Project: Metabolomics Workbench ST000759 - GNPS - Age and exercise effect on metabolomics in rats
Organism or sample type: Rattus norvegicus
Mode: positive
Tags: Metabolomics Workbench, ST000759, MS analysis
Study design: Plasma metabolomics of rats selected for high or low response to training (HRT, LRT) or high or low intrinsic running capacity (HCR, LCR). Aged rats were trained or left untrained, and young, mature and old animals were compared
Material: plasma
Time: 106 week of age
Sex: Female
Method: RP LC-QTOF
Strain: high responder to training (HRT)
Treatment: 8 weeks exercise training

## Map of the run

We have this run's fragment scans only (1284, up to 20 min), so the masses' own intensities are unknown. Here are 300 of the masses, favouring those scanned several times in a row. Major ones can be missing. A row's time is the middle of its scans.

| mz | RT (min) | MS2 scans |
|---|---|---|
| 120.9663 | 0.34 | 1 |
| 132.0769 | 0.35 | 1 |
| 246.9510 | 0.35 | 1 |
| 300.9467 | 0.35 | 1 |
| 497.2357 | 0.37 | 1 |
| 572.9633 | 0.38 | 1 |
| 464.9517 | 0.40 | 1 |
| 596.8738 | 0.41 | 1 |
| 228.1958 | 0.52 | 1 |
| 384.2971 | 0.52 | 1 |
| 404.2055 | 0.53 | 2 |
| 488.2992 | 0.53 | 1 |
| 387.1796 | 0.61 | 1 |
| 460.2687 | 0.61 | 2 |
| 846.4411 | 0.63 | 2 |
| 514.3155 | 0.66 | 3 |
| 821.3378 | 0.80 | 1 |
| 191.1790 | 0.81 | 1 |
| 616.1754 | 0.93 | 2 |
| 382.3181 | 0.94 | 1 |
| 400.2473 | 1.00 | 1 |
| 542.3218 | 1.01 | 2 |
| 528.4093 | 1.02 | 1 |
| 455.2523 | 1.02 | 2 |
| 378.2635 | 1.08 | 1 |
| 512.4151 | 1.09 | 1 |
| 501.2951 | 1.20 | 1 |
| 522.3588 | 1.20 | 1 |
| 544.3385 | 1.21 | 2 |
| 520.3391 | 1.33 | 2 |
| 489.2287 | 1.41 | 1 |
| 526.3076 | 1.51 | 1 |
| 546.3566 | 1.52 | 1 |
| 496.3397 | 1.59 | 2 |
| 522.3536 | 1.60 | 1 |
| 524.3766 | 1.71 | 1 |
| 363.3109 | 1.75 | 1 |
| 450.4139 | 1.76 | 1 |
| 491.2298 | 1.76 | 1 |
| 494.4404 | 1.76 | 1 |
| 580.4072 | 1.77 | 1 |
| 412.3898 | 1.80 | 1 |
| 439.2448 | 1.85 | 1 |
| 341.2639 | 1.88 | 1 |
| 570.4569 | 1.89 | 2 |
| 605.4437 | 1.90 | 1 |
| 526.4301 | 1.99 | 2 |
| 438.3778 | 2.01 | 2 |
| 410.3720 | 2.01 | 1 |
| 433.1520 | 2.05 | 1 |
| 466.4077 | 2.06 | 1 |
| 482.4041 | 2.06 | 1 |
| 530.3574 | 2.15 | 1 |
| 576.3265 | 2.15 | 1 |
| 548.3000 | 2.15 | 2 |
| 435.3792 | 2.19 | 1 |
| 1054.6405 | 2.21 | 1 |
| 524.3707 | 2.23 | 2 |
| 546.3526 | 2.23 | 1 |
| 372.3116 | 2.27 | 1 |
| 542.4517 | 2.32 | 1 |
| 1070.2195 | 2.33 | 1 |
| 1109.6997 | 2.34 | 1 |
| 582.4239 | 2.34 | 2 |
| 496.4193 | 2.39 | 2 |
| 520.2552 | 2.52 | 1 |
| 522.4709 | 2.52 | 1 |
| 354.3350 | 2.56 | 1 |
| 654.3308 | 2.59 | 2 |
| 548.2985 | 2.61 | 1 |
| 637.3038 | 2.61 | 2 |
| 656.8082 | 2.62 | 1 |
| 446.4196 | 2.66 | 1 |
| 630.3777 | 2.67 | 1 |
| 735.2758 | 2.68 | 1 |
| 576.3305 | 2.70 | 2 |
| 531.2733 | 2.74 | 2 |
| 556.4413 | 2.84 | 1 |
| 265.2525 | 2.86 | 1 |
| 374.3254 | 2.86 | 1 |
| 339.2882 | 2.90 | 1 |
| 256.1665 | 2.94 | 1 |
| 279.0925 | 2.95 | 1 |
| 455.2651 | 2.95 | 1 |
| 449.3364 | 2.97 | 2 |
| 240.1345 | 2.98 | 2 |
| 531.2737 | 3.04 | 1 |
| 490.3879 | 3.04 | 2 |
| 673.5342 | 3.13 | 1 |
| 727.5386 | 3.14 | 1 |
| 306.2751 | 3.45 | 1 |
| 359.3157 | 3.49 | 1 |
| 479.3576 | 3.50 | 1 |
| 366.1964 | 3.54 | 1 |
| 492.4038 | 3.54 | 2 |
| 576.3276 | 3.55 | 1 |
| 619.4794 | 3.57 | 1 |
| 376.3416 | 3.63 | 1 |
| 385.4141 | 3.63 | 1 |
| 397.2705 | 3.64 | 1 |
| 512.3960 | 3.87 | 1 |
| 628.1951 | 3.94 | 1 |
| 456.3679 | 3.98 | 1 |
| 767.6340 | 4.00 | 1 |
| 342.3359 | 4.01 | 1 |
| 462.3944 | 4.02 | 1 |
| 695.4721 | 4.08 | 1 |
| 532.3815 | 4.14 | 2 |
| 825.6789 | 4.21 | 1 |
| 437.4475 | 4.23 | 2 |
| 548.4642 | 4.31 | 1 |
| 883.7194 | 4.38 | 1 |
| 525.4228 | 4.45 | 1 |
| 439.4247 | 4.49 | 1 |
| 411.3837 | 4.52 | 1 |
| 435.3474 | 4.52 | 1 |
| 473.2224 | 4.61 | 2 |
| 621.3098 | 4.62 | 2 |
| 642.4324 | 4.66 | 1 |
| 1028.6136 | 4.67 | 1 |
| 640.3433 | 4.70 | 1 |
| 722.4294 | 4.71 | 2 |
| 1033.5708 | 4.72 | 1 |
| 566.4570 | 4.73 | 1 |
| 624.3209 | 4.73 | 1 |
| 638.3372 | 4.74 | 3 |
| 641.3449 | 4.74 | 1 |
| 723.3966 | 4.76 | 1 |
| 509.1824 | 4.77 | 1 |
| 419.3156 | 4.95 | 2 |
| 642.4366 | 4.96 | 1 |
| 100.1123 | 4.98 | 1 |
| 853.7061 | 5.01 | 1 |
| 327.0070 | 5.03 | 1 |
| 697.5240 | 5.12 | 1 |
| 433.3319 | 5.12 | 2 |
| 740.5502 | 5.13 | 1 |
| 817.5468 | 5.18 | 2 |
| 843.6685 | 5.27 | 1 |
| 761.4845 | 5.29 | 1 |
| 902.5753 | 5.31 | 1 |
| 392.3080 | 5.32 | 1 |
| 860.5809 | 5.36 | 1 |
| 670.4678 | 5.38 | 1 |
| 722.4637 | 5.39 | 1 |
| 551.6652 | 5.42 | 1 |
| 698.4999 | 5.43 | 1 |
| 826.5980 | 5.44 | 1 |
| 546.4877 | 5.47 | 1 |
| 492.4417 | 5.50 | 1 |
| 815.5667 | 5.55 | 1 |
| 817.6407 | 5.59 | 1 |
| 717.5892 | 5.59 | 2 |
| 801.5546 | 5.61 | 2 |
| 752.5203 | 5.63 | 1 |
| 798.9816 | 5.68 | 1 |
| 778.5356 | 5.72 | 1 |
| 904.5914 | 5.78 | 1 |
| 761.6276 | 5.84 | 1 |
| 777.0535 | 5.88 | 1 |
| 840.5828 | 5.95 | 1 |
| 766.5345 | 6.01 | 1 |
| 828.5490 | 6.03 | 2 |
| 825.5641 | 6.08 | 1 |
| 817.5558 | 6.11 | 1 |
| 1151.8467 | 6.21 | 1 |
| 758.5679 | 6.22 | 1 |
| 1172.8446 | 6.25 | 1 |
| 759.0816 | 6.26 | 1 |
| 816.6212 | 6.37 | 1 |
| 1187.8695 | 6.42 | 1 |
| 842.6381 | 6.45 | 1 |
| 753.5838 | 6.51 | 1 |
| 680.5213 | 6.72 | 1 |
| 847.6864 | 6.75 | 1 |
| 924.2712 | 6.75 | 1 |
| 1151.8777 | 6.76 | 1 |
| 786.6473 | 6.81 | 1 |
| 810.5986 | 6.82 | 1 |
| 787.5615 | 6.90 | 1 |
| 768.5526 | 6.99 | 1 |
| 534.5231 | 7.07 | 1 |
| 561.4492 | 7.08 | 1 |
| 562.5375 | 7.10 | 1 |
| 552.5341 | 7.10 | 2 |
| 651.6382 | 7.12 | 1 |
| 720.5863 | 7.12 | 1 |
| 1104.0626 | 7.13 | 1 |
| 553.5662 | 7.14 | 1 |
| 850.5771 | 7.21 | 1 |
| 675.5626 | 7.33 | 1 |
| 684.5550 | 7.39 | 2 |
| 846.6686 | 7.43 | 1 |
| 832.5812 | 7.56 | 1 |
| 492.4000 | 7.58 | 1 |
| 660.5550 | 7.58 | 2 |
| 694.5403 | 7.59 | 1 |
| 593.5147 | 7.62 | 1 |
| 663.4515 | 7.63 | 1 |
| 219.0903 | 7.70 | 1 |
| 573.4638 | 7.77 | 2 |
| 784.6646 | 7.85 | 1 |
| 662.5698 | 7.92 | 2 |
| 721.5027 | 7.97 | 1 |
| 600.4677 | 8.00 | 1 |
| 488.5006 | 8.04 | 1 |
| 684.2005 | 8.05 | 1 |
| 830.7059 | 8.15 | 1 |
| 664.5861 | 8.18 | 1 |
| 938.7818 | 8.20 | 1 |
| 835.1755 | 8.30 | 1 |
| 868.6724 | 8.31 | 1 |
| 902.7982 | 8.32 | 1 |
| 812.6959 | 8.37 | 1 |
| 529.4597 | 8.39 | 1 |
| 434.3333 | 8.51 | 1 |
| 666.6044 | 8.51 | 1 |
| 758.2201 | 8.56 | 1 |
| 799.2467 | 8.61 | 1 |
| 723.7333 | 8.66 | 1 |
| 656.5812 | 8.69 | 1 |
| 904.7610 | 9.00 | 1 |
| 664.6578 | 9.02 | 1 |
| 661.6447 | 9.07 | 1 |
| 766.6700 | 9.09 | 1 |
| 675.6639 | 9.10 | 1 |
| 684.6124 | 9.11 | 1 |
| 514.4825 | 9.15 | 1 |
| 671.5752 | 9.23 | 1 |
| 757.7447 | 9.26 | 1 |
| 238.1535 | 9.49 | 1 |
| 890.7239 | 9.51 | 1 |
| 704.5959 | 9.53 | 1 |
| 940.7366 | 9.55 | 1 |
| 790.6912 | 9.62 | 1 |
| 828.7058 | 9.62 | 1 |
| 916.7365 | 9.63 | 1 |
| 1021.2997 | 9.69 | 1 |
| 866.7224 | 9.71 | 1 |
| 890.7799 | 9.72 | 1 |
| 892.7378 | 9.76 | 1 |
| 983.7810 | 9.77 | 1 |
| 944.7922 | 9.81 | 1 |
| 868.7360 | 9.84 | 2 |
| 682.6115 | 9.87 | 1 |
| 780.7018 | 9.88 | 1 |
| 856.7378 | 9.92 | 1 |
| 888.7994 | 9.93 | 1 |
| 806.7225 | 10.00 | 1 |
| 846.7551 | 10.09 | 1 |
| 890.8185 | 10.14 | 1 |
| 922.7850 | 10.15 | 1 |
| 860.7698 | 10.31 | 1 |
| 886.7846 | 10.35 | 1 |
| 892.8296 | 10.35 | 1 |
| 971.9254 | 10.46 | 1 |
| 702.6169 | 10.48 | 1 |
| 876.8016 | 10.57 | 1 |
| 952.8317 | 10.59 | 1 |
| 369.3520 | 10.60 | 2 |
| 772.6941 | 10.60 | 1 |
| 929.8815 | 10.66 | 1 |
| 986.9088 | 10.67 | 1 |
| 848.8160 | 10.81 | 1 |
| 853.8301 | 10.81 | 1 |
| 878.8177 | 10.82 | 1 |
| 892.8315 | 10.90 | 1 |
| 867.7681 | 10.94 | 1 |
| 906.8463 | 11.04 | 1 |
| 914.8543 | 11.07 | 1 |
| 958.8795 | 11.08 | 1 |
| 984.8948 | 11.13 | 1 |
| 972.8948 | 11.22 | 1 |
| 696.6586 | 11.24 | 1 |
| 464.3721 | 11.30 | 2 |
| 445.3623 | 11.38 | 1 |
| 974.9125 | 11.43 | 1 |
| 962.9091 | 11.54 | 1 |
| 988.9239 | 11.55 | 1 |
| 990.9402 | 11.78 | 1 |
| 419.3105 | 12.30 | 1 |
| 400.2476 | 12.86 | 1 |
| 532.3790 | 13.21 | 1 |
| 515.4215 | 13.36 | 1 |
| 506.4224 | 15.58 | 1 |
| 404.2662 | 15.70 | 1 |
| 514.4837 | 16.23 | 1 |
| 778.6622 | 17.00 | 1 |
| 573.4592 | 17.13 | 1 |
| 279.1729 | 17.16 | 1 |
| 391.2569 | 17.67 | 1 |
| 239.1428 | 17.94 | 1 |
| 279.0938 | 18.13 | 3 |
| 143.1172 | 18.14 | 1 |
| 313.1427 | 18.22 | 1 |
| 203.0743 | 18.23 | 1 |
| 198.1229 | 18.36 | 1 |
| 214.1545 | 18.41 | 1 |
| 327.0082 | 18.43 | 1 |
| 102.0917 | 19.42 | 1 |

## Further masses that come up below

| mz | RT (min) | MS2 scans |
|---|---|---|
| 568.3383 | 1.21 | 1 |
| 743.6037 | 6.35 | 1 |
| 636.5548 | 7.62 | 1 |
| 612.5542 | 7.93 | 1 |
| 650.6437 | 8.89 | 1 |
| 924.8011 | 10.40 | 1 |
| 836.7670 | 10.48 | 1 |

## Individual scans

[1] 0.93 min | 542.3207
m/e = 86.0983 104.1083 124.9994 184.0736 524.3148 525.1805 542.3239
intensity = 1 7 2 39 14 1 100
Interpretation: LPC 20:5, C28H48NO7P, [M+H]+; lysophosphatidylcholine by its class-specific fragments.
Fragment ions: m/z 542.3239 C28H49NO7P+ precursor; m/z 524.3148 C28H47NO6P+ (H2O lost); m/z 184.0736 C5H15NO4P+; m/z 124.9994 C2H6O4P+

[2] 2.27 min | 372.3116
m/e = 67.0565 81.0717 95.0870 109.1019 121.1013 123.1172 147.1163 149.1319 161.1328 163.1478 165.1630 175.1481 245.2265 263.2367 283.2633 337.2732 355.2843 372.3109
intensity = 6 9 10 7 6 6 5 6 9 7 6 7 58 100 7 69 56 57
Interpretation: [M+NH4]+ of MG 18:2, C21H38O4.
Fragment ions: m/z 372.3109 C21H42NO4+ precursor; m/z 355.2843 C21H39O4+ (NH3 lost); m/z 337.2732 C21H37O3+ (H2O + NH3 lost); m/z 283.2633 C18H35O2+ (C3H7NO2 lost); m/z 263.2367 C18H31O+; m/z 245.2265 C18H29+; m/z 175.1481 C13H19+; m/z 165.1630 C12H21+; m/z 163.1478 C12H19+; m/z 161.1328 C12H17+; m/z 149.1319 C11H17+; m/z 147.1163 C11H15+; m/z 123.1172 C9H15+; m/z 121.1013 C9H13+; m/z 109.1019 C8H13+

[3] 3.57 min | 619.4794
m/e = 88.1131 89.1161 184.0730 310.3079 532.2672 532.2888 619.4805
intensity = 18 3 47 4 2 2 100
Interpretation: Fragments are those of a sphingomyelin. Mass fits SM 28:1;O2, C33H67N2O6P, as [M+H]+.
Fragment ions: m/z 619.4805 C33H68N2O6P+ precursor; m/z 184.0730 C5H15NO4P+; m/z 88.1131 C5H14N+

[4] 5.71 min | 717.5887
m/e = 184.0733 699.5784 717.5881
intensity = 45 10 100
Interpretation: [M+H]+ of SM 35:1;O2, C40H81N2O6P (rule-based lipid annotation).
Fragment ions: m/z 717.5881 C40H82N2O6P+ precursor; m/z 699.5784 C40H80N2O5P+ (H2O lost); m/z 184.0733 C5H15NO4P+

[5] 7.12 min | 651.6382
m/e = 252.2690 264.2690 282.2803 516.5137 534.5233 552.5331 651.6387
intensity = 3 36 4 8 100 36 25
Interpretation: [M+NH4]+ of Cer 41:2;O2, C41H79NO3.
Fragment ions: m/z 651.6387 C41H83N2O3+ precursor; m/z 552.5331 C35H70NO3+ (C6H13N lost); m/z 534.5233 C35H68NO2+; m/z 282.2803 C18H36NO+; m/z 264.2690 C18H34N+

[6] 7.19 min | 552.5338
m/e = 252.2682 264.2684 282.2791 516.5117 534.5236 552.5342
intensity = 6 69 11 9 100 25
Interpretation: The fragments point to ceramide: Cer 18:1;O2/17:0, C35H69NO3, [M+H]+.
Fragment ions: m/z 552.5342 C35H70NO3+ precursor; m/z 534.5236 C35H68NO2+ (H2O lost); m/z 516.5117 C35H66NO+ (2 H2O lost); m/z 282.2791 C18H36NO+; m/z 264.2684 C18H34N+; m/z 252.2682 C17H34N+

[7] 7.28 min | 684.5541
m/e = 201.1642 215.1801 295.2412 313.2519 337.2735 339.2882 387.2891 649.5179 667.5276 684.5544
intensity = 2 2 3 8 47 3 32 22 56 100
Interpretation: Lipid: DG 18:2_22:5 (C43H70O5, [M+NH4]+). Chain lengths come from the fragments; sn-positions and double-bond positions are open.
Fragment ions: m/z 684.5544 C43H74NO5+ precursor; m/z 667.5276 C43H71O5+ (NH3 lost); m/z 649.5179 C43H69O4+ (H2O + NH3 lost); m/z 387.2891 C25H39O3+; m/z 339.2882 C21H39O3+; m/z 337.2735 C21H37O3+; m/z 313.2519 C22H33O+; m/z 295.2412 C22H31+

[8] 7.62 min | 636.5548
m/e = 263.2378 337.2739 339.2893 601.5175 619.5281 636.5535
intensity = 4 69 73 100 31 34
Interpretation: diacylglycerol; DG 18:1_18:2; C39H70O5; [M+NH4]+.
Fragment ions: m/z 636.5535 C39H74NO5+ precursor; m/z 619.5281 C39H71O5+ (NH3 lost); m/z 601.5175 C39H69O4+ (H2O + NH3 lost); m/z 339.2893 C21H39O3+; m/z 337.2739 C21H37O3+; m/z 263.2378 C18H31O+

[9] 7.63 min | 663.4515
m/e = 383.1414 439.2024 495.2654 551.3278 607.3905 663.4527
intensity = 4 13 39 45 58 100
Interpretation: [M+H]+ of Tris(2,4-di-tert-butylphenyl)phosphate (C42H63O4P); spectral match. c1(C(C)(C)C)cc(C(C)(C)C)ccc1OP(=O)(Oc1ccc(C(C)(C)C)cc1C(C)(C)C)Oc1ccc(C(C)(C)C)cc1C(C)(C)C Stereochemistry is not determined. (Organic acids and derivatives > Organic phosphoric acids and derivatives).
Fragment ions: m/z 663.4527 C42H64O4P+ precursor; m/z 607.3905 C38H56O4P+ (C4H8 lost); m/z 551.3278 C34H48O4P+; m/z 495.2654 C30H40O4P+; m/z 439.2024 C26H32O4P+; m/z 383.1414 C22H24O4P+

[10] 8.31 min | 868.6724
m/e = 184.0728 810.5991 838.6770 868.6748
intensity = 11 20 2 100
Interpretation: A weak lead: PC 40:0, C48H96NO8P, [M+Na]+.
Fragment ions: m/z 868.6748 C48H96NNaO8P+ precursor; m/z 810.5991 C44H86NNaO8P+ (C4H10 lost)

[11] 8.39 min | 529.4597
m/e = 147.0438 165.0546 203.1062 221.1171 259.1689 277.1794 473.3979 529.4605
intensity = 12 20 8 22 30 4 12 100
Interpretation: [M+H]+ of C35H60O3; a weak lead is CCCCCCCCCCCCCCCCCCOC(=O)C=Cc1cc(C(C)(C)C)c(O)c(C(C)(C)C)c1 or something close to it. Class: Fatty Acyls.
Fragment ions: m/z 529.4605 C35H61O3+ precursor; m/z 473.3979 C31H53O3+ (C4H8 lost); m/z 277.1794 C17H25O3+; m/z 259.1689 C17H23O2+; m/z 221.1171 C13H17O3+; m/z 203.1062 C13H15O2+; m/z 165.0546 C9H9O3+; m/z 147.0438 C9H7O2+

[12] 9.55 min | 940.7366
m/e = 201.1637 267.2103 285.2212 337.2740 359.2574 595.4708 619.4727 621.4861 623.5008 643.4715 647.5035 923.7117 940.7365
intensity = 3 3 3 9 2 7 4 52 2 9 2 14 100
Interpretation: Lipid: TG 58:12 (C61H94O6, [M+NH4]+).
Fragment ions: m/z 940.7365 C61H98NO6+ precursor; m/z 923.7117 C61H95O6+ (NH3 lost); m/z 643.4715 C43H63O4+; m/z 621.4861 C41H65O4+; m/z 619.4727 C41H63O4+; m/z 595.4708 C39H63O4+; m/z 337.2740 C21H37O3+; m/z 285.2212 C20H29O+; m/z 267.2103 C20H27+; m/z 201.1637 C15H21+

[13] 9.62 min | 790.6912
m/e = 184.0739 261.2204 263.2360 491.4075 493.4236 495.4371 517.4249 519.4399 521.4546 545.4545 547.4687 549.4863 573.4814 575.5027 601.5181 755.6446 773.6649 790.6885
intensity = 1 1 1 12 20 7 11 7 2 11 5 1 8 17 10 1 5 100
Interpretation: Level 3: TG 46:3 | C49H88O6 | [M+NH4]+. Only the total of carbons and double bonds is known.
Fragment ions: m/z 790.6885 C49H92NO6+ precursor; m/z 773.6649 C49H89O6+ (NH3 lost); m/z 601.5181 C39H69O4+; m/z 575.5027 C37H67O4+; m/z 549.4863 C35H65O4+; m/z 545.4545 C35H61O4+; m/z 521.4546 C33H61O4+; m/z 519.4399 C33H59O4+; m/z 517.4249 C33H57O4+; m/z 493.4236 C31H57O4+; m/z 491.4075 C31H55O4+

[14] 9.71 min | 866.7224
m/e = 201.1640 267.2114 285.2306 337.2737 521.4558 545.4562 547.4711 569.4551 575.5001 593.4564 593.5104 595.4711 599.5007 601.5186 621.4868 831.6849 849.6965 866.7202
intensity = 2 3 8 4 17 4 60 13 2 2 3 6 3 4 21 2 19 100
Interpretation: [M+NH4]+ of TG 52:7, C55H92O6 (rule-based lipid annotation). Only the total of carbons and double bonds is known.
Fragment ions: m/z 866.7202 C55H96NO6+ precursor; m/z 849.6965 C55H93O6+ (NH3 lost); m/z 621.4868 C41H65O4+; m/z 601.5186 C39H69O4+; m/z 599.5007 C39H67O4+; m/z 595.4711 C39H63O4+; m/z 593.4564 C39H61O4+; m/z 569.4551 C37H61O4+; m/z 547.4711 C35H63O4+; m/z 545.4562 C35H61O4+; m/z 521.4558 C33H61O4+; m/z 337.2737 C21H37O3+; m/z 267.2114 C20H27+

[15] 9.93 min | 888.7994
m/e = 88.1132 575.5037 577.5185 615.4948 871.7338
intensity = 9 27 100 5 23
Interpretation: triacylglycerol; TG 53:3; C56H102O6; [M+NH4]+. Only the total of carbons and double bonds is known.
Fragment ions: m/z 577.5185 C37H69O4+; m/z 575.5037 C37H67O4+; m/z 88.1132 C5H14N+

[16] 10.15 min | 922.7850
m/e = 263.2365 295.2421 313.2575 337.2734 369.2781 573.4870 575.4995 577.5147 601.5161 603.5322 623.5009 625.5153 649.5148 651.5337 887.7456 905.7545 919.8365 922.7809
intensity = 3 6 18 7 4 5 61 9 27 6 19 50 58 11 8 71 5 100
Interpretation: Level 3: TG 56:7 | C59H100O6 | [M+NH4]+.
Fragment ions: m/z 922.7809 C59H104NO6+ precursor; m/z 905.7545 C59H101O6+ (NH3 lost); m/z 887.7456 C59H99O5+ (H2O + NH3 lost); m/z 651.5337 C43H71O4+; m/z 623.5009 C41H67O4+; m/z 603.5322 C39H71O4+; m/z 601.5161 C39H69O4+; m/z 573.4870 C37H65O4+; m/z 369.2781 C25H37O2+; m/z 337.2734 C21H37O3+; m/z 295.2421 C22H31+; m/z 263.2365 C18H31O+

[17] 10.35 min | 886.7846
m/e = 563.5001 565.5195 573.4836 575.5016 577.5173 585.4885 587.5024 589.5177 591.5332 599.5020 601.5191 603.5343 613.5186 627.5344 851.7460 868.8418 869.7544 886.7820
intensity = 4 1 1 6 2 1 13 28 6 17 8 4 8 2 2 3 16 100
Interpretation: [M+NH4]+ of TG 53:4, C56H100O6 (rule-based lipid annotation).
Fragment ions: m/z 886.7820 C56H104NO6+ precursor; m/z 851.7460 C56H99O5+ (H2O + NH3 lost); m/z 627.5344 C41H71O4+; m/z 613.5186 C40H69O4+; m/z 603.5343 C39H71O4+; m/z 601.5191 C39H69O4+; m/z 599.5020 C39H67O4+; m/z 591.5332 C38H71O4+; m/z 589.5177 C38H69O4+; m/z 587.5024 C38H67O4+; m/z 585.4885 C38H65O4+; m/z 577.5173 C37H69O4+; m/z 575.5016 C37H67O4+; m/z 565.5195 C36H69O4+

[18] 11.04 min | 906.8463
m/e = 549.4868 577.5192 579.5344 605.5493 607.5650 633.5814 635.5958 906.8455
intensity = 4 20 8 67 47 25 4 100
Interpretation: Level 3: TG 54:1 | C57H108O6 | [M+NH4]+. Sum composition; the individual chains are not resolved.
Fragment ions: m/z 906.8455 C57H112NO6+ precursor; m/z 635.5958 C41H79O4+; m/z 633.5814 C41H77O4+; m/z 607.5650 C39H75O4+; m/z 605.5493 C39H73O4+; m/z 579.5344 C37H71O4+; m/z 577.5192 C37H69O4+; m/z 549.4868 C35H65O4+

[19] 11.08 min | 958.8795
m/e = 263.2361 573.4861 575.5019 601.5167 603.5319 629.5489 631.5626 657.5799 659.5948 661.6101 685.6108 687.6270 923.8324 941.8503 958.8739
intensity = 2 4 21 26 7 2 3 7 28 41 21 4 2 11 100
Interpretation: Lipid: TG 58:3 (C61H112O6, [M+NH4]+).
Fragment ions: m/z 958.8739 C61H116NO6+ precursor; m/z 941.8503 C61H113O6+ (NH3 lost); m/z 687.6270 C45H83O4+; m/z 685.6108 C45H81O4+; m/z 661.6101 C43H81O4+; m/z 659.5948 C43H79O4+; m/z 657.5799 C43H77O4+; m/z 629.5489 C41H73O4+; m/z 603.5319 C39H71O4+; m/z 601.5167 C39H69O4+; m/z 575.5019 C37H67O4+; m/z 573.4861 C37H65O4+

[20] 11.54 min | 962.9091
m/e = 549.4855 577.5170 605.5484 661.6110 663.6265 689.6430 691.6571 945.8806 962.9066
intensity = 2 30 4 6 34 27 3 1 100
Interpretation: Lipid: TG 58:1 (C61H116O6, [M+NH4]+).
Fragment ions: m/z 962.9066 C61H120NO6+ precursor; m/z 691.6571 C45H87O4+; m/z 689.6430 C45H85O4+; m/z 663.6265 C43H83O4+; m/z 661.6110 C43H81O4+; m/z 605.5484 C39H73O4+; m/z 577.5170 C37H69O4+; m/z 549.4855 C35H65O4+

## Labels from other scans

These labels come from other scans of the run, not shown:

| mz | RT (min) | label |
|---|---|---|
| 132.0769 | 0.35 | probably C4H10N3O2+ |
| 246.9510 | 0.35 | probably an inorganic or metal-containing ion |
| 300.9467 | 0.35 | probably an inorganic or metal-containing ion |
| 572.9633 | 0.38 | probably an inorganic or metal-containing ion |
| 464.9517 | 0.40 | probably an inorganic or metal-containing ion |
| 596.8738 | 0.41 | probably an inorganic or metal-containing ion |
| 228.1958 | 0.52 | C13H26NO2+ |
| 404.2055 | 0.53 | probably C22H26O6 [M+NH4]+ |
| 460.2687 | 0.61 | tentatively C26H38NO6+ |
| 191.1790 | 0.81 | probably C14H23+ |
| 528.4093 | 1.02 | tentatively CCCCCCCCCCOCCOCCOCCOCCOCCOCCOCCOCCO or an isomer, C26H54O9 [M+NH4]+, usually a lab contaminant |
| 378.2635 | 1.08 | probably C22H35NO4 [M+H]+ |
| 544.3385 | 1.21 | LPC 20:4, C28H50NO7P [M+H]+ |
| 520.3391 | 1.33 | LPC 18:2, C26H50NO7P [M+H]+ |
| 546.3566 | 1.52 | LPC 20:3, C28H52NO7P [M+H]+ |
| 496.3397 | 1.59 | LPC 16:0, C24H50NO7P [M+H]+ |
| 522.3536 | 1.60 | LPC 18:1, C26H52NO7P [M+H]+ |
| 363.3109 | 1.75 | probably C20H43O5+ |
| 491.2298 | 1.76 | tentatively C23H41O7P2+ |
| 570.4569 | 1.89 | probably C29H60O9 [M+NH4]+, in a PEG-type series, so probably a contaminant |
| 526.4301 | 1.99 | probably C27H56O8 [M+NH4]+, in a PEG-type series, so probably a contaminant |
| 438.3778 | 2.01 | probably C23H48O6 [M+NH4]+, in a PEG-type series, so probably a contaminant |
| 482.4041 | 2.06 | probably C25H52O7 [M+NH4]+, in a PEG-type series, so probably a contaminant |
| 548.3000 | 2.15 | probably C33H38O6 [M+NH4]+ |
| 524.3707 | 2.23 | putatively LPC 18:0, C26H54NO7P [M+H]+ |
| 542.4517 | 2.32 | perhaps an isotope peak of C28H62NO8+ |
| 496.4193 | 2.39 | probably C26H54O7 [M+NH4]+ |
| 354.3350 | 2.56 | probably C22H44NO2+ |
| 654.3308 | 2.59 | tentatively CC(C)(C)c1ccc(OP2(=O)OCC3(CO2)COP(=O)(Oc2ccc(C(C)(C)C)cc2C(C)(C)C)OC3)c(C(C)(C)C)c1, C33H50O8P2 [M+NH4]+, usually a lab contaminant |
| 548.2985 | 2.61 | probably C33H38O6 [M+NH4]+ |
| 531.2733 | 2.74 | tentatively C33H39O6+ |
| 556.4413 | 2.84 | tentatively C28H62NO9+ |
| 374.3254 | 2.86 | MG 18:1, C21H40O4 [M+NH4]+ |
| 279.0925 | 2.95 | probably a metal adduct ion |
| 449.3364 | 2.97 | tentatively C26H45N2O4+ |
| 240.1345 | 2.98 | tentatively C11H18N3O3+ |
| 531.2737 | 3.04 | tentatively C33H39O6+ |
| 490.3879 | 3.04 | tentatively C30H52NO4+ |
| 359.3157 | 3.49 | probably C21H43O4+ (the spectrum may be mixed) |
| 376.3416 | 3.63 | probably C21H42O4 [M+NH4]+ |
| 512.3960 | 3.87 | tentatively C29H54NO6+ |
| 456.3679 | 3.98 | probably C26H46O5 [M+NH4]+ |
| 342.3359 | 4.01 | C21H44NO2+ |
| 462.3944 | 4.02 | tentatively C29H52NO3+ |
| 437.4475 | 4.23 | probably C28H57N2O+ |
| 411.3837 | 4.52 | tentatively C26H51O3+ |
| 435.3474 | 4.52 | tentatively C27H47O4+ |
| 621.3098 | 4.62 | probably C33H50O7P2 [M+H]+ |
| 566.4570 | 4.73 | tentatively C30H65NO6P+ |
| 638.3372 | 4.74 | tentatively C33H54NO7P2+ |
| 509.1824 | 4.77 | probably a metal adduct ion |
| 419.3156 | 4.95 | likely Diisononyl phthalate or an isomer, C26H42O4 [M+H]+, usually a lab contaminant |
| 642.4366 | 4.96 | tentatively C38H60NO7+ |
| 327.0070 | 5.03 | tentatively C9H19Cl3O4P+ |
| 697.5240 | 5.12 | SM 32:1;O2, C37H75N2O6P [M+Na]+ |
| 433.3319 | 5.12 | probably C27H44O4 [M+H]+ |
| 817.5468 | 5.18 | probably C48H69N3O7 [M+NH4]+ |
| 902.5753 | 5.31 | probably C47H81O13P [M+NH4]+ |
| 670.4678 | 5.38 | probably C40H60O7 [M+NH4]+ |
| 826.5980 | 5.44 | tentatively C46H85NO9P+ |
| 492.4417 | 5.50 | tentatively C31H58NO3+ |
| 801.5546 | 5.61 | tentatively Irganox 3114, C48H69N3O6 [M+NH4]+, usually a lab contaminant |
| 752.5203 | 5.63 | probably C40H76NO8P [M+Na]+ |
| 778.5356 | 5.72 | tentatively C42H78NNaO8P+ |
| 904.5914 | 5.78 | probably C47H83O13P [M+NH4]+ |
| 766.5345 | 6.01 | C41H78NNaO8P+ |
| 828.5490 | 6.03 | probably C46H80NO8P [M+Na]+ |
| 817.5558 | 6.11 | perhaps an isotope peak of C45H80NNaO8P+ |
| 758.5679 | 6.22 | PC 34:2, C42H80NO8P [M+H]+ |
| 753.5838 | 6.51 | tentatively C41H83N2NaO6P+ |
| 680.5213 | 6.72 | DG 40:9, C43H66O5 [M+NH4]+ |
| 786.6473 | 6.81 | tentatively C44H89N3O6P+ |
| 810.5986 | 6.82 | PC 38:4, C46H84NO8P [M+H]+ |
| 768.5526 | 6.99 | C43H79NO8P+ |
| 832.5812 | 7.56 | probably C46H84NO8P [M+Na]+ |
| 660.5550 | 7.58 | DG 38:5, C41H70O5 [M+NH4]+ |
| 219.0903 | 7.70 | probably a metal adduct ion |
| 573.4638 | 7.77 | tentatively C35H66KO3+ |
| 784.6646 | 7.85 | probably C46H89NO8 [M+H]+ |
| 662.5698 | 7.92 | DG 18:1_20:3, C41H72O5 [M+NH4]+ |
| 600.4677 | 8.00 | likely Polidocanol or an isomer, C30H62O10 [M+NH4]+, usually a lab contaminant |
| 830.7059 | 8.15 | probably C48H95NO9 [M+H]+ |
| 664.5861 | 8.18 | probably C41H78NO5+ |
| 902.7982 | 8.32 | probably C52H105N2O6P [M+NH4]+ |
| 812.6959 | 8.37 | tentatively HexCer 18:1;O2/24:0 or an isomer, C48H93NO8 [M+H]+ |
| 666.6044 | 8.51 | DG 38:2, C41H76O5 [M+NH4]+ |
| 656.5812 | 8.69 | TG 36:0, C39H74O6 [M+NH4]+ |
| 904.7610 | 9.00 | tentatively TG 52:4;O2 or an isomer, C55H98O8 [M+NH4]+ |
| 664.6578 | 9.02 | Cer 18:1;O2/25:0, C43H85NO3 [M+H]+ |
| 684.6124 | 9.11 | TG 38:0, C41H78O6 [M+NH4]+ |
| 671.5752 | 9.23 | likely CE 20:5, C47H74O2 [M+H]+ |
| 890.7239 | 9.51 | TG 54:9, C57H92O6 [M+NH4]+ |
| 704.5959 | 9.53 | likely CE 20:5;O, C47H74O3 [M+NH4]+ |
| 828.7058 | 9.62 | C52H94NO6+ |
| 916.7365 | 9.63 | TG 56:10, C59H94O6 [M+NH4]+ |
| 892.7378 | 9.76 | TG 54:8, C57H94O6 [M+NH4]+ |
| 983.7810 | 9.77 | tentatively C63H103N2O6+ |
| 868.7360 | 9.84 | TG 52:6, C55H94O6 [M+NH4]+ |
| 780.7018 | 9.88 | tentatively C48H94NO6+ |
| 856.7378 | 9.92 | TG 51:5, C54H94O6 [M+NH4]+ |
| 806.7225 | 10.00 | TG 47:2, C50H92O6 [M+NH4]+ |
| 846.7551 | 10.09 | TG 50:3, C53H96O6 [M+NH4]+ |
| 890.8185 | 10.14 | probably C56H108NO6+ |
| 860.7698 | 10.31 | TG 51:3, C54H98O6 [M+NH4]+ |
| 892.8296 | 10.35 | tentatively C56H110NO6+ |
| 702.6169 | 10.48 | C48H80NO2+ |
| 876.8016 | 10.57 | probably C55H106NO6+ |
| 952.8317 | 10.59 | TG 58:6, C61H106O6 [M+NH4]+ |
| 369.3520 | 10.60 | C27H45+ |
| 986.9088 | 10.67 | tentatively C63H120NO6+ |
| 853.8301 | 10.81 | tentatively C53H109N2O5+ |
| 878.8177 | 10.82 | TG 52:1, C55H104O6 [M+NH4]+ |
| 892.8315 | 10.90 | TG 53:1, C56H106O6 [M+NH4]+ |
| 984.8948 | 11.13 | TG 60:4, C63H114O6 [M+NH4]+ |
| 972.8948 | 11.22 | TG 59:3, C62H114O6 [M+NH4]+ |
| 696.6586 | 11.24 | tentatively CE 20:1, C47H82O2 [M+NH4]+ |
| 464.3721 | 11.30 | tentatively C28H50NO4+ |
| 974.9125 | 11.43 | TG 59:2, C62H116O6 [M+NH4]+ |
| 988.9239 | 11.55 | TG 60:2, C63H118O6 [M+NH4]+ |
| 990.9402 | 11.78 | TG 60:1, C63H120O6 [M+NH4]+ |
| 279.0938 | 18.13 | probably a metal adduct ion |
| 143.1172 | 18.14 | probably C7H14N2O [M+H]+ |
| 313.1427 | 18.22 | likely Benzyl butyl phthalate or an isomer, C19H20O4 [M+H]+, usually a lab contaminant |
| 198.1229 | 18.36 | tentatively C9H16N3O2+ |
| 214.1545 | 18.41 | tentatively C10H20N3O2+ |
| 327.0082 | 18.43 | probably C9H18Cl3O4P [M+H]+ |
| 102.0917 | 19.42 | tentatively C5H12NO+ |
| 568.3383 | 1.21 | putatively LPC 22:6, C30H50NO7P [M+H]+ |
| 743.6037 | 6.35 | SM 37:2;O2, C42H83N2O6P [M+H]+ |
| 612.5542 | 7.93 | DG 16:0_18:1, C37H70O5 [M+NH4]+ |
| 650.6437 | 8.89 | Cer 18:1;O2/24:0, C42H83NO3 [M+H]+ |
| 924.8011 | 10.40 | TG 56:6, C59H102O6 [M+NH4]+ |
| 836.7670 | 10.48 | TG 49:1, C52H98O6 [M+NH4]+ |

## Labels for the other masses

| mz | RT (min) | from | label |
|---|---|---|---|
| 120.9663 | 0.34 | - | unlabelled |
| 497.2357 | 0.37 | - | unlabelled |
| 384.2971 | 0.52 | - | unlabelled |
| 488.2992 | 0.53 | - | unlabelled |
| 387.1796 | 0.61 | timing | probably [M+H]+ of the molecule that gives 404.2055 (C22H26O6) |
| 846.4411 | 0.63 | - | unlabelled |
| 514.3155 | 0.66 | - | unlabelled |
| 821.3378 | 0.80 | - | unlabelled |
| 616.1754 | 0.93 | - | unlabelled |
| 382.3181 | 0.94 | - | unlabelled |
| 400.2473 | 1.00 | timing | probably [M+Na]+ of the molecule that gives 378.2635 (C22H35NO4) |
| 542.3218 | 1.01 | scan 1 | LPC 20:5, C28H48NO7P [M+H]+ |
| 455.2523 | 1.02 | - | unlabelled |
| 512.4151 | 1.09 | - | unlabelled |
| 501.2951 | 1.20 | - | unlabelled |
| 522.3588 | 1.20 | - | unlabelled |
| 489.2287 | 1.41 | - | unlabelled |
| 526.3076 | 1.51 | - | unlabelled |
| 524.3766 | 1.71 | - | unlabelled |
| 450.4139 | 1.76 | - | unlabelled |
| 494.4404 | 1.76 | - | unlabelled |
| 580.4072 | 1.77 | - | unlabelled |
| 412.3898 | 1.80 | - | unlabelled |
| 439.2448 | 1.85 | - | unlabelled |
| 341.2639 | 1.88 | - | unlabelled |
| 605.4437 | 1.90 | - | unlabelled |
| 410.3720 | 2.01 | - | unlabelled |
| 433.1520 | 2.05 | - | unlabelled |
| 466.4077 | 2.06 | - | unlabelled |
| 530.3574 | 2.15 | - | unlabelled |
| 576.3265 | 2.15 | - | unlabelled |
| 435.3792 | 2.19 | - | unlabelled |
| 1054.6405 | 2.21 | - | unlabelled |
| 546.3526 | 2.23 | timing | probably [M+Na]+ of the molecule that gives 524.3707 (putatively LPC 18:0) |
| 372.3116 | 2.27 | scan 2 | MG 18:2, C21H38O4 [M+NH4]+ |
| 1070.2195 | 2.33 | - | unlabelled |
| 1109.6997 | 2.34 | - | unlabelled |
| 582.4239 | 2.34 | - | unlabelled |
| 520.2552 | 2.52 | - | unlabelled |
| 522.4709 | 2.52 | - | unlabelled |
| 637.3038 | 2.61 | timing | probably [M+H]+ of the molecule that gives 654.3308 (C33H50O8P2), usually a lab contaminant |
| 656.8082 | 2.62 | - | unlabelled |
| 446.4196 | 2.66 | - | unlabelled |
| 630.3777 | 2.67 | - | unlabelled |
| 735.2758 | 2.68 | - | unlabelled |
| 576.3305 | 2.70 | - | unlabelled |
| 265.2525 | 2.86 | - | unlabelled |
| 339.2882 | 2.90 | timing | probably [M+H-H2O]+ of the molecule that gives 374.3254 (MG 18:1) |
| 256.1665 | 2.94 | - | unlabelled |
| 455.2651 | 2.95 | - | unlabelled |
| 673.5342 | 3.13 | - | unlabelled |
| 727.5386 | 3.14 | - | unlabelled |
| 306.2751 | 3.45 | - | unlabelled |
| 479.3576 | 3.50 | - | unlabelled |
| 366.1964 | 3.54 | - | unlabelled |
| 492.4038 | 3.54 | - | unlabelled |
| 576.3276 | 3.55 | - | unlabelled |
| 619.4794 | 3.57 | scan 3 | SM 28:1;O2, C33H67N2O6P [M+H]+ |
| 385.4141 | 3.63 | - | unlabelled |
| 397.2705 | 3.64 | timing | probably [M+K]+ of the molecule that gives 376.3416 (C21H42O4) |
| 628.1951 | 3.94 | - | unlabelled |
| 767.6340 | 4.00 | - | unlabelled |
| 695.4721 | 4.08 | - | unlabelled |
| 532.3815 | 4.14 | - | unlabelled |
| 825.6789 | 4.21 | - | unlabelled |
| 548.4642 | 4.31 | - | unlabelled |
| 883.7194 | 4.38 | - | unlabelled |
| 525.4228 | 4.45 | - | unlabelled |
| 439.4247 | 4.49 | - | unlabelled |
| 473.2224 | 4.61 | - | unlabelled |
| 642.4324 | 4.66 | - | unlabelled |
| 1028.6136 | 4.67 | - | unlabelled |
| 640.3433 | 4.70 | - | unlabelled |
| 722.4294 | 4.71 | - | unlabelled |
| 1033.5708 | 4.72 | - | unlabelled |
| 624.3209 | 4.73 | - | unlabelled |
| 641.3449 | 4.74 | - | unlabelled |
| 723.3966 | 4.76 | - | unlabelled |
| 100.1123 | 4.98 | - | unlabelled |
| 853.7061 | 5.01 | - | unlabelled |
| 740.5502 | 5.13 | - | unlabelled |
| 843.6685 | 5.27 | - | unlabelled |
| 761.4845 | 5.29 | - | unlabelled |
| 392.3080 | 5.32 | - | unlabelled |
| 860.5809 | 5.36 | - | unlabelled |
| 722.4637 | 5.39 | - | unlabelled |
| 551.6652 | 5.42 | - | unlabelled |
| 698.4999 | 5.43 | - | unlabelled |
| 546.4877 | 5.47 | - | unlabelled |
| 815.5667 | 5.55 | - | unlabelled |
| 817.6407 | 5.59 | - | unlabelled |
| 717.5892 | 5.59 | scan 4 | SM 35:1;O2, C40H81N2O6P [M+H]+ |
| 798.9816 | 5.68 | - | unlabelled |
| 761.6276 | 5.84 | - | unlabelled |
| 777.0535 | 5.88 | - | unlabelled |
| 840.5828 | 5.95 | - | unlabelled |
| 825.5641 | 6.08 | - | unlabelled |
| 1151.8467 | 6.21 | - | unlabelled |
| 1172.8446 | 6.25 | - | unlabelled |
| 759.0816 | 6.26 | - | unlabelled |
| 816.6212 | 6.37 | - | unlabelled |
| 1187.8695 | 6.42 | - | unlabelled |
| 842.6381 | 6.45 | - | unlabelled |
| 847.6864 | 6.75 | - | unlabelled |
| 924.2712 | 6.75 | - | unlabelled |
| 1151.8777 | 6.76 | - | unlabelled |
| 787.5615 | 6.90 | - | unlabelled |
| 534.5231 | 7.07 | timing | probably [M+H-H2O]+ of the molecule that gives 552.5341 (Cer 18:1;O2/17:0) |
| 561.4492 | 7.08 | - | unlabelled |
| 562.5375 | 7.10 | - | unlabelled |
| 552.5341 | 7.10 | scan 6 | Cer 18:1;O2/17:0, C35H69NO3 [M+H]+ |
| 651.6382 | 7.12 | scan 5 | Cer 41:2;O2, C41H79NO3 [M+NH4]+ |
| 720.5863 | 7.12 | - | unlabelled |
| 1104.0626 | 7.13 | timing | probably [2M+H]+ of the molecule that gives 552.5341 (Cer 18:1;O2/17:0) |
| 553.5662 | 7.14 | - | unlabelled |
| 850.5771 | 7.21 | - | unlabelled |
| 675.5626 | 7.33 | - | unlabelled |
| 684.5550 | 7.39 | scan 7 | DG 18:2_22:5, C43H70O5 [M+NH4]+ |
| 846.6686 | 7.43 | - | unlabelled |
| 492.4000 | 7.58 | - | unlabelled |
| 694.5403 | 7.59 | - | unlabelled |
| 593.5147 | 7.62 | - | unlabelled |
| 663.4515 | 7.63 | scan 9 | putatively Tris(2,4-di-tert-butylphenyl)phosphate, C42H63O4P [M+H]+, usually a lab contaminant |
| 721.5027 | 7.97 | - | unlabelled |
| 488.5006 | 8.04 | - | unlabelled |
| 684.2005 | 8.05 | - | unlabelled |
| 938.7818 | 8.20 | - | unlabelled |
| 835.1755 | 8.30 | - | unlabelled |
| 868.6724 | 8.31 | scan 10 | tentatively PC 40:0, C48H96NO8P [M+Na]+ |
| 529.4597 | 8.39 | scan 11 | tentatively CCCCCCCCCCCCCCCCCCOC(=O)C=Cc1cc(C(C)(C)C)c(O)c(C(C)(C)C)c1 or an isomer, C35H60O3 [M+H]+, usually a lab contaminant |
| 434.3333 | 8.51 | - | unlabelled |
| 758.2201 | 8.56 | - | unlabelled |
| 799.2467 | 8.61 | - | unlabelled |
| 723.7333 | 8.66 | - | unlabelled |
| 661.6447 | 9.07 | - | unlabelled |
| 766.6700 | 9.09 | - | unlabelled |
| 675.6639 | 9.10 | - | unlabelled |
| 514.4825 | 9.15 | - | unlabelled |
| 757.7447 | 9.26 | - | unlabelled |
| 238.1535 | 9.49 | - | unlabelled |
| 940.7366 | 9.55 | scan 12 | TG 58:12, C61H94O6 [M+NH4]+ |
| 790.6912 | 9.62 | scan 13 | TG 46:3, C49H88O6 [M+NH4]+ |
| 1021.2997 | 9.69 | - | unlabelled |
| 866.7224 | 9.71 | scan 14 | TG 52:7, C55H92O6 [M+NH4]+ |
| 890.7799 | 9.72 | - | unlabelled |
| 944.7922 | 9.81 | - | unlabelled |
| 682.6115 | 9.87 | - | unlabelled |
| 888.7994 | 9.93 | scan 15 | TG 53:3, C56H102O6 [M+NH4]+ |
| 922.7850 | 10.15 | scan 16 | TG 56:7, C59H100O6 [M+NH4]+ |
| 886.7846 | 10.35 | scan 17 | TG 53:4, C56H100O6 [M+NH4]+ |
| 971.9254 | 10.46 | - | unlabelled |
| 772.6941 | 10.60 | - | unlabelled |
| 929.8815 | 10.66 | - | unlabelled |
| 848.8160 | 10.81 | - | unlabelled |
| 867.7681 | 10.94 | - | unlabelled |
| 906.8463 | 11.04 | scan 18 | TG 54:1, C57H108O6 [M+NH4]+ |
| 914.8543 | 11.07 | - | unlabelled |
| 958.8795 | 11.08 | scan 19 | TG 58:3, C61H112O6 [M+NH4]+ |
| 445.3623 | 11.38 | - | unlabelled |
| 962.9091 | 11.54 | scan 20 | TG 58:1, C61H116O6 [M+NH4]+ |
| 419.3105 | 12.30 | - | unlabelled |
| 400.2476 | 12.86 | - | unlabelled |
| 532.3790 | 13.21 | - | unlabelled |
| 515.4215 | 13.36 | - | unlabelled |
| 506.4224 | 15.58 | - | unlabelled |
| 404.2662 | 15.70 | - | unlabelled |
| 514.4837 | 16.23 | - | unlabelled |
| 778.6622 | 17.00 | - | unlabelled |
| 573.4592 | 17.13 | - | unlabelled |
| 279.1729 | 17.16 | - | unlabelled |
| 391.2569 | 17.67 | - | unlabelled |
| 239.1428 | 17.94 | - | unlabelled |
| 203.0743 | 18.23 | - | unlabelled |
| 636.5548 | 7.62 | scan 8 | DG 18:1_18:2, C39H70O5 [M+NH4]+ |

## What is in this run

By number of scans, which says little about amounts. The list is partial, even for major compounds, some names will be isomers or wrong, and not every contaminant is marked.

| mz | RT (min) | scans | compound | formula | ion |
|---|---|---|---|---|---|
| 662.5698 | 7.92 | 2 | DG 18:1_20:3 | C41H72O5 | [M+NH4]+ |
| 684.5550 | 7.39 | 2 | DG 18:2_22:5 | C43H70O5 | [M+NH4]+ |
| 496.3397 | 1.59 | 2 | LPC 16:0 | C24H50NO7P | [M+H]+ |
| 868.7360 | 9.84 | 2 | TG 52:6 | C55H94O6 | [M+NH4]+ |
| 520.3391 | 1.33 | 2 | LPC 18:2 | C26H50NO7P | [M+H]+ |
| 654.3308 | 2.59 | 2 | tentatively CC(C)(C)c1ccc(OP2(=O)OCC3(CO2)COP(=O)(Oc2ccc(C(C)(C)C)cc2C(C)(C)C)OC3)c(C(C)(C)C)c1, usually a lab contaminant | C33H50O8P2 | [M+NH4]+ |
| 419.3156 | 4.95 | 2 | likely Diisononyl phthalate or an isomer, usually a lab contaminant | C26H42O4 | [M+H]+ |
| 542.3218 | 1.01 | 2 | LPC 20:5 | C28H48NO7P | [M+H]+ |
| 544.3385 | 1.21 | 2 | LPC 20:4 | C28H50NO7P | [M+H]+ |
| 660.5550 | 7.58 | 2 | DG 38:5 | C41H70O5 | [M+NH4]+ |
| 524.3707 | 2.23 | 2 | putatively LPC 18:0 | C26H54NO7P | [M+H]+ |
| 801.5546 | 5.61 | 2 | tentatively Irganox 3114, usually a lab contaminant | C48H69N3O6 | [M+NH4]+ |
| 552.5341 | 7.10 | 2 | Cer 18:1;O2/17:0 | C35H69NO3 | [M+H]+ |
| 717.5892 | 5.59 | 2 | SM 35:1;O2 | C40H81N2O6P | [M+H]+ |
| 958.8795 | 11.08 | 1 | TG 58:3 | C61H112O6 | [M+NH4]+ |
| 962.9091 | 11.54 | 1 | TG 58:1 | C61H116O6 | [M+NH4]+ |
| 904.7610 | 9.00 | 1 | tentatively TG 52:4;O2 or an isomer | C55H98O8 | [M+NH4]+ |
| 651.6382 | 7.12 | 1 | Cer 41:2;O2 | C41H79NO3 | [M+NH4]+ |
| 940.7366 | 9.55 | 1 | TG 58:12 | C61H94O6 | [M+NH4]+ |
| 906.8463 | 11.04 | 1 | TG 54:1 | C57H108O6 | [M+NH4]+ |
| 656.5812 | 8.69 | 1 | TG 36:0 | C39H74O6 | [M+NH4]+ |
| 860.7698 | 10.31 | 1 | TG 51:3 | C54H98O6 | [M+NH4]+ |
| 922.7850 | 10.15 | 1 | TG 56:7 | C59H100O6 | [M+NH4]+ |
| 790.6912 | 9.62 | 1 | TG 46:3 | C49H88O6 | [M+NH4]+ |
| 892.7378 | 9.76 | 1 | TG 54:8 | C57H94O6 | [M+NH4]+ |
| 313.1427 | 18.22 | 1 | likely Benzyl butyl phthalate or an isomer, usually a lab contaminant | C19H20O4 | [M+H]+ |
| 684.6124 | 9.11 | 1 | TG 38:0 | C41H78O6 | [M+NH4]+ |
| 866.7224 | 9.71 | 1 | TG 52:7 | C55H92O6 | [M+NH4]+ |
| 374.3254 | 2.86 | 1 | MG 18:1 | C21H40O4 | [M+NH4]+ |
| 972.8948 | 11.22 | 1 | TG 59:3 | C62H114O6 | [M+NH4]+ |
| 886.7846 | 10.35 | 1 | TG 53:4 | C56H100O6 | [M+NH4]+ |
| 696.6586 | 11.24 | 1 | tentatively CE 20:1 | C47H82O2 | [M+NH4]+ |
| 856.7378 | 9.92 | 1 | TG 51:5 | C54H94O6 | [M+NH4]+ |
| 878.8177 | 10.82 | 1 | TG 52:1 | C55H104O6 | [M+NH4]+ |
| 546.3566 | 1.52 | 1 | LPC 20:3 | C28H52NO7P | [M+H]+ |
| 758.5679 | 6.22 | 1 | PC 34:2 | C42H80NO8P | [M+H]+ |
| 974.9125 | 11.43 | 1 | TG 59:2 | C62H116O6 | [M+NH4]+ |
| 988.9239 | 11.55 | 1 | TG 60:2 | C63H118O6 | [M+NH4]+ |
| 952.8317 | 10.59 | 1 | TG 58:6 | C61H106O6 | [M+NH4]+ |
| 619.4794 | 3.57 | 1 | SM 28:1;O2 | C33H67N2O6P | [M+H]+ |
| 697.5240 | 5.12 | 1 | SM 32:1;O2 | C37H75N2O6P | [M+Na]+ |
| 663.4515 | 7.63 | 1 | putatively Tris(2,4-di-tert-butylphenyl)phosphate, usually a lab contaminant | C42H63O4P | [M+H]+ |
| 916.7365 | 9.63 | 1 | TG 56:10 | C59H94O6 | [M+NH4]+ |
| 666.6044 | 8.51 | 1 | DG 38:2 | C41H76O5 | [M+NH4]+ |
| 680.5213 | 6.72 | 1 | DG 40:9 | C43H66O5 | [M+NH4]+ |
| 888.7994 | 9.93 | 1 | TG 53:3 | C56H102O6 | [M+NH4]+ |
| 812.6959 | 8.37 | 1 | tentatively HexCer 18:1;O2/24:0 or an isomer | C48H93NO8 | [M+H]+ |
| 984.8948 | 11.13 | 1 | TG 60:4 | C63H114O6 | [M+NH4]+ |
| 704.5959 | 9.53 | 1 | likely CE 20:5;O | C47H74O3 | [M+NH4]+ |
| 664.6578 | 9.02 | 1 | Cer 18:1;O2/25:0 | C43H85NO3 | [M+H]+ |
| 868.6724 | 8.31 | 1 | tentatively PC 40:0 | C48H96NO8P | [M+Na]+ |
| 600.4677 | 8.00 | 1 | likely Polidocanol or an isomer, usually a lab contaminant | C30H62O10 | [M+NH4]+ |
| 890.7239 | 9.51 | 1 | TG 54:9 | C57H92O6 | [M+NH4]+ |
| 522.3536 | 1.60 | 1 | LPC 18:1 | C26H52NO7P | [M+H]+ |
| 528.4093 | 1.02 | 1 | tentatively CCCCCCCCCCOCCOCCOCCOCCOCCOCCOCCOCCO or an isomer, usually a lab contaminant | C26H54O9 | [M+NH4]+ |
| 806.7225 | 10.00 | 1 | TG 47:2 | C50H92O6 | [M+NH4]+ |
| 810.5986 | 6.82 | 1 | PC 38:4 | C46H84NO8P | [M+H]+ |
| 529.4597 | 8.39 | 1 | tentatively CCCCCCCCCCCCCCCCCCOC(=O)C=Cc1cc(C(C)(C)C)c(O)c(C(C)(C)C)c1 or an isomer, usually a lab contaminant | C35H60O3 | [M+H]+ |
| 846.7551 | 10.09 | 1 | TG 50:3 | C53H96O6 | [M+NH4]+ |
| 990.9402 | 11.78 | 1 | TG 60:1 | C63H120O6 | [M+NH4]+ |
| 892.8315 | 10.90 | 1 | TG 53:1 | C56H106O6 | [M+NH4]+ |
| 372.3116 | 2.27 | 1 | MG 18:2 | C21H38O4 | [M+NH4]+ |
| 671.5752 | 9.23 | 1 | likely CE 20:5 | C47H74O2 | [M+H]+ |
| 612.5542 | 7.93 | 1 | DG 16:0_18:1 | C37H70O5 | [M+NH4]+ |
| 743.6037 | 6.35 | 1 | SM 37:2;O2 | C42H83N2O6P | [M+H]+ |
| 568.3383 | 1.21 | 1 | putatively LPC 22:6 | C30H50NO7P | [M+H]+ |
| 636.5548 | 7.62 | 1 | DG 18:1_18:2 | C39H70O5 | [M+NH4]+ |
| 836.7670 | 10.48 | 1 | TG 49:1 | C52H98O6 | [M+NH4]+ |
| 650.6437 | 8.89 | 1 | Cer 18:1;O2/24:0 | C42H83NO3 | [M+H]+ |
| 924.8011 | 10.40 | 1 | TG 56:6 | C59H102O6 | [M+NH4]+ |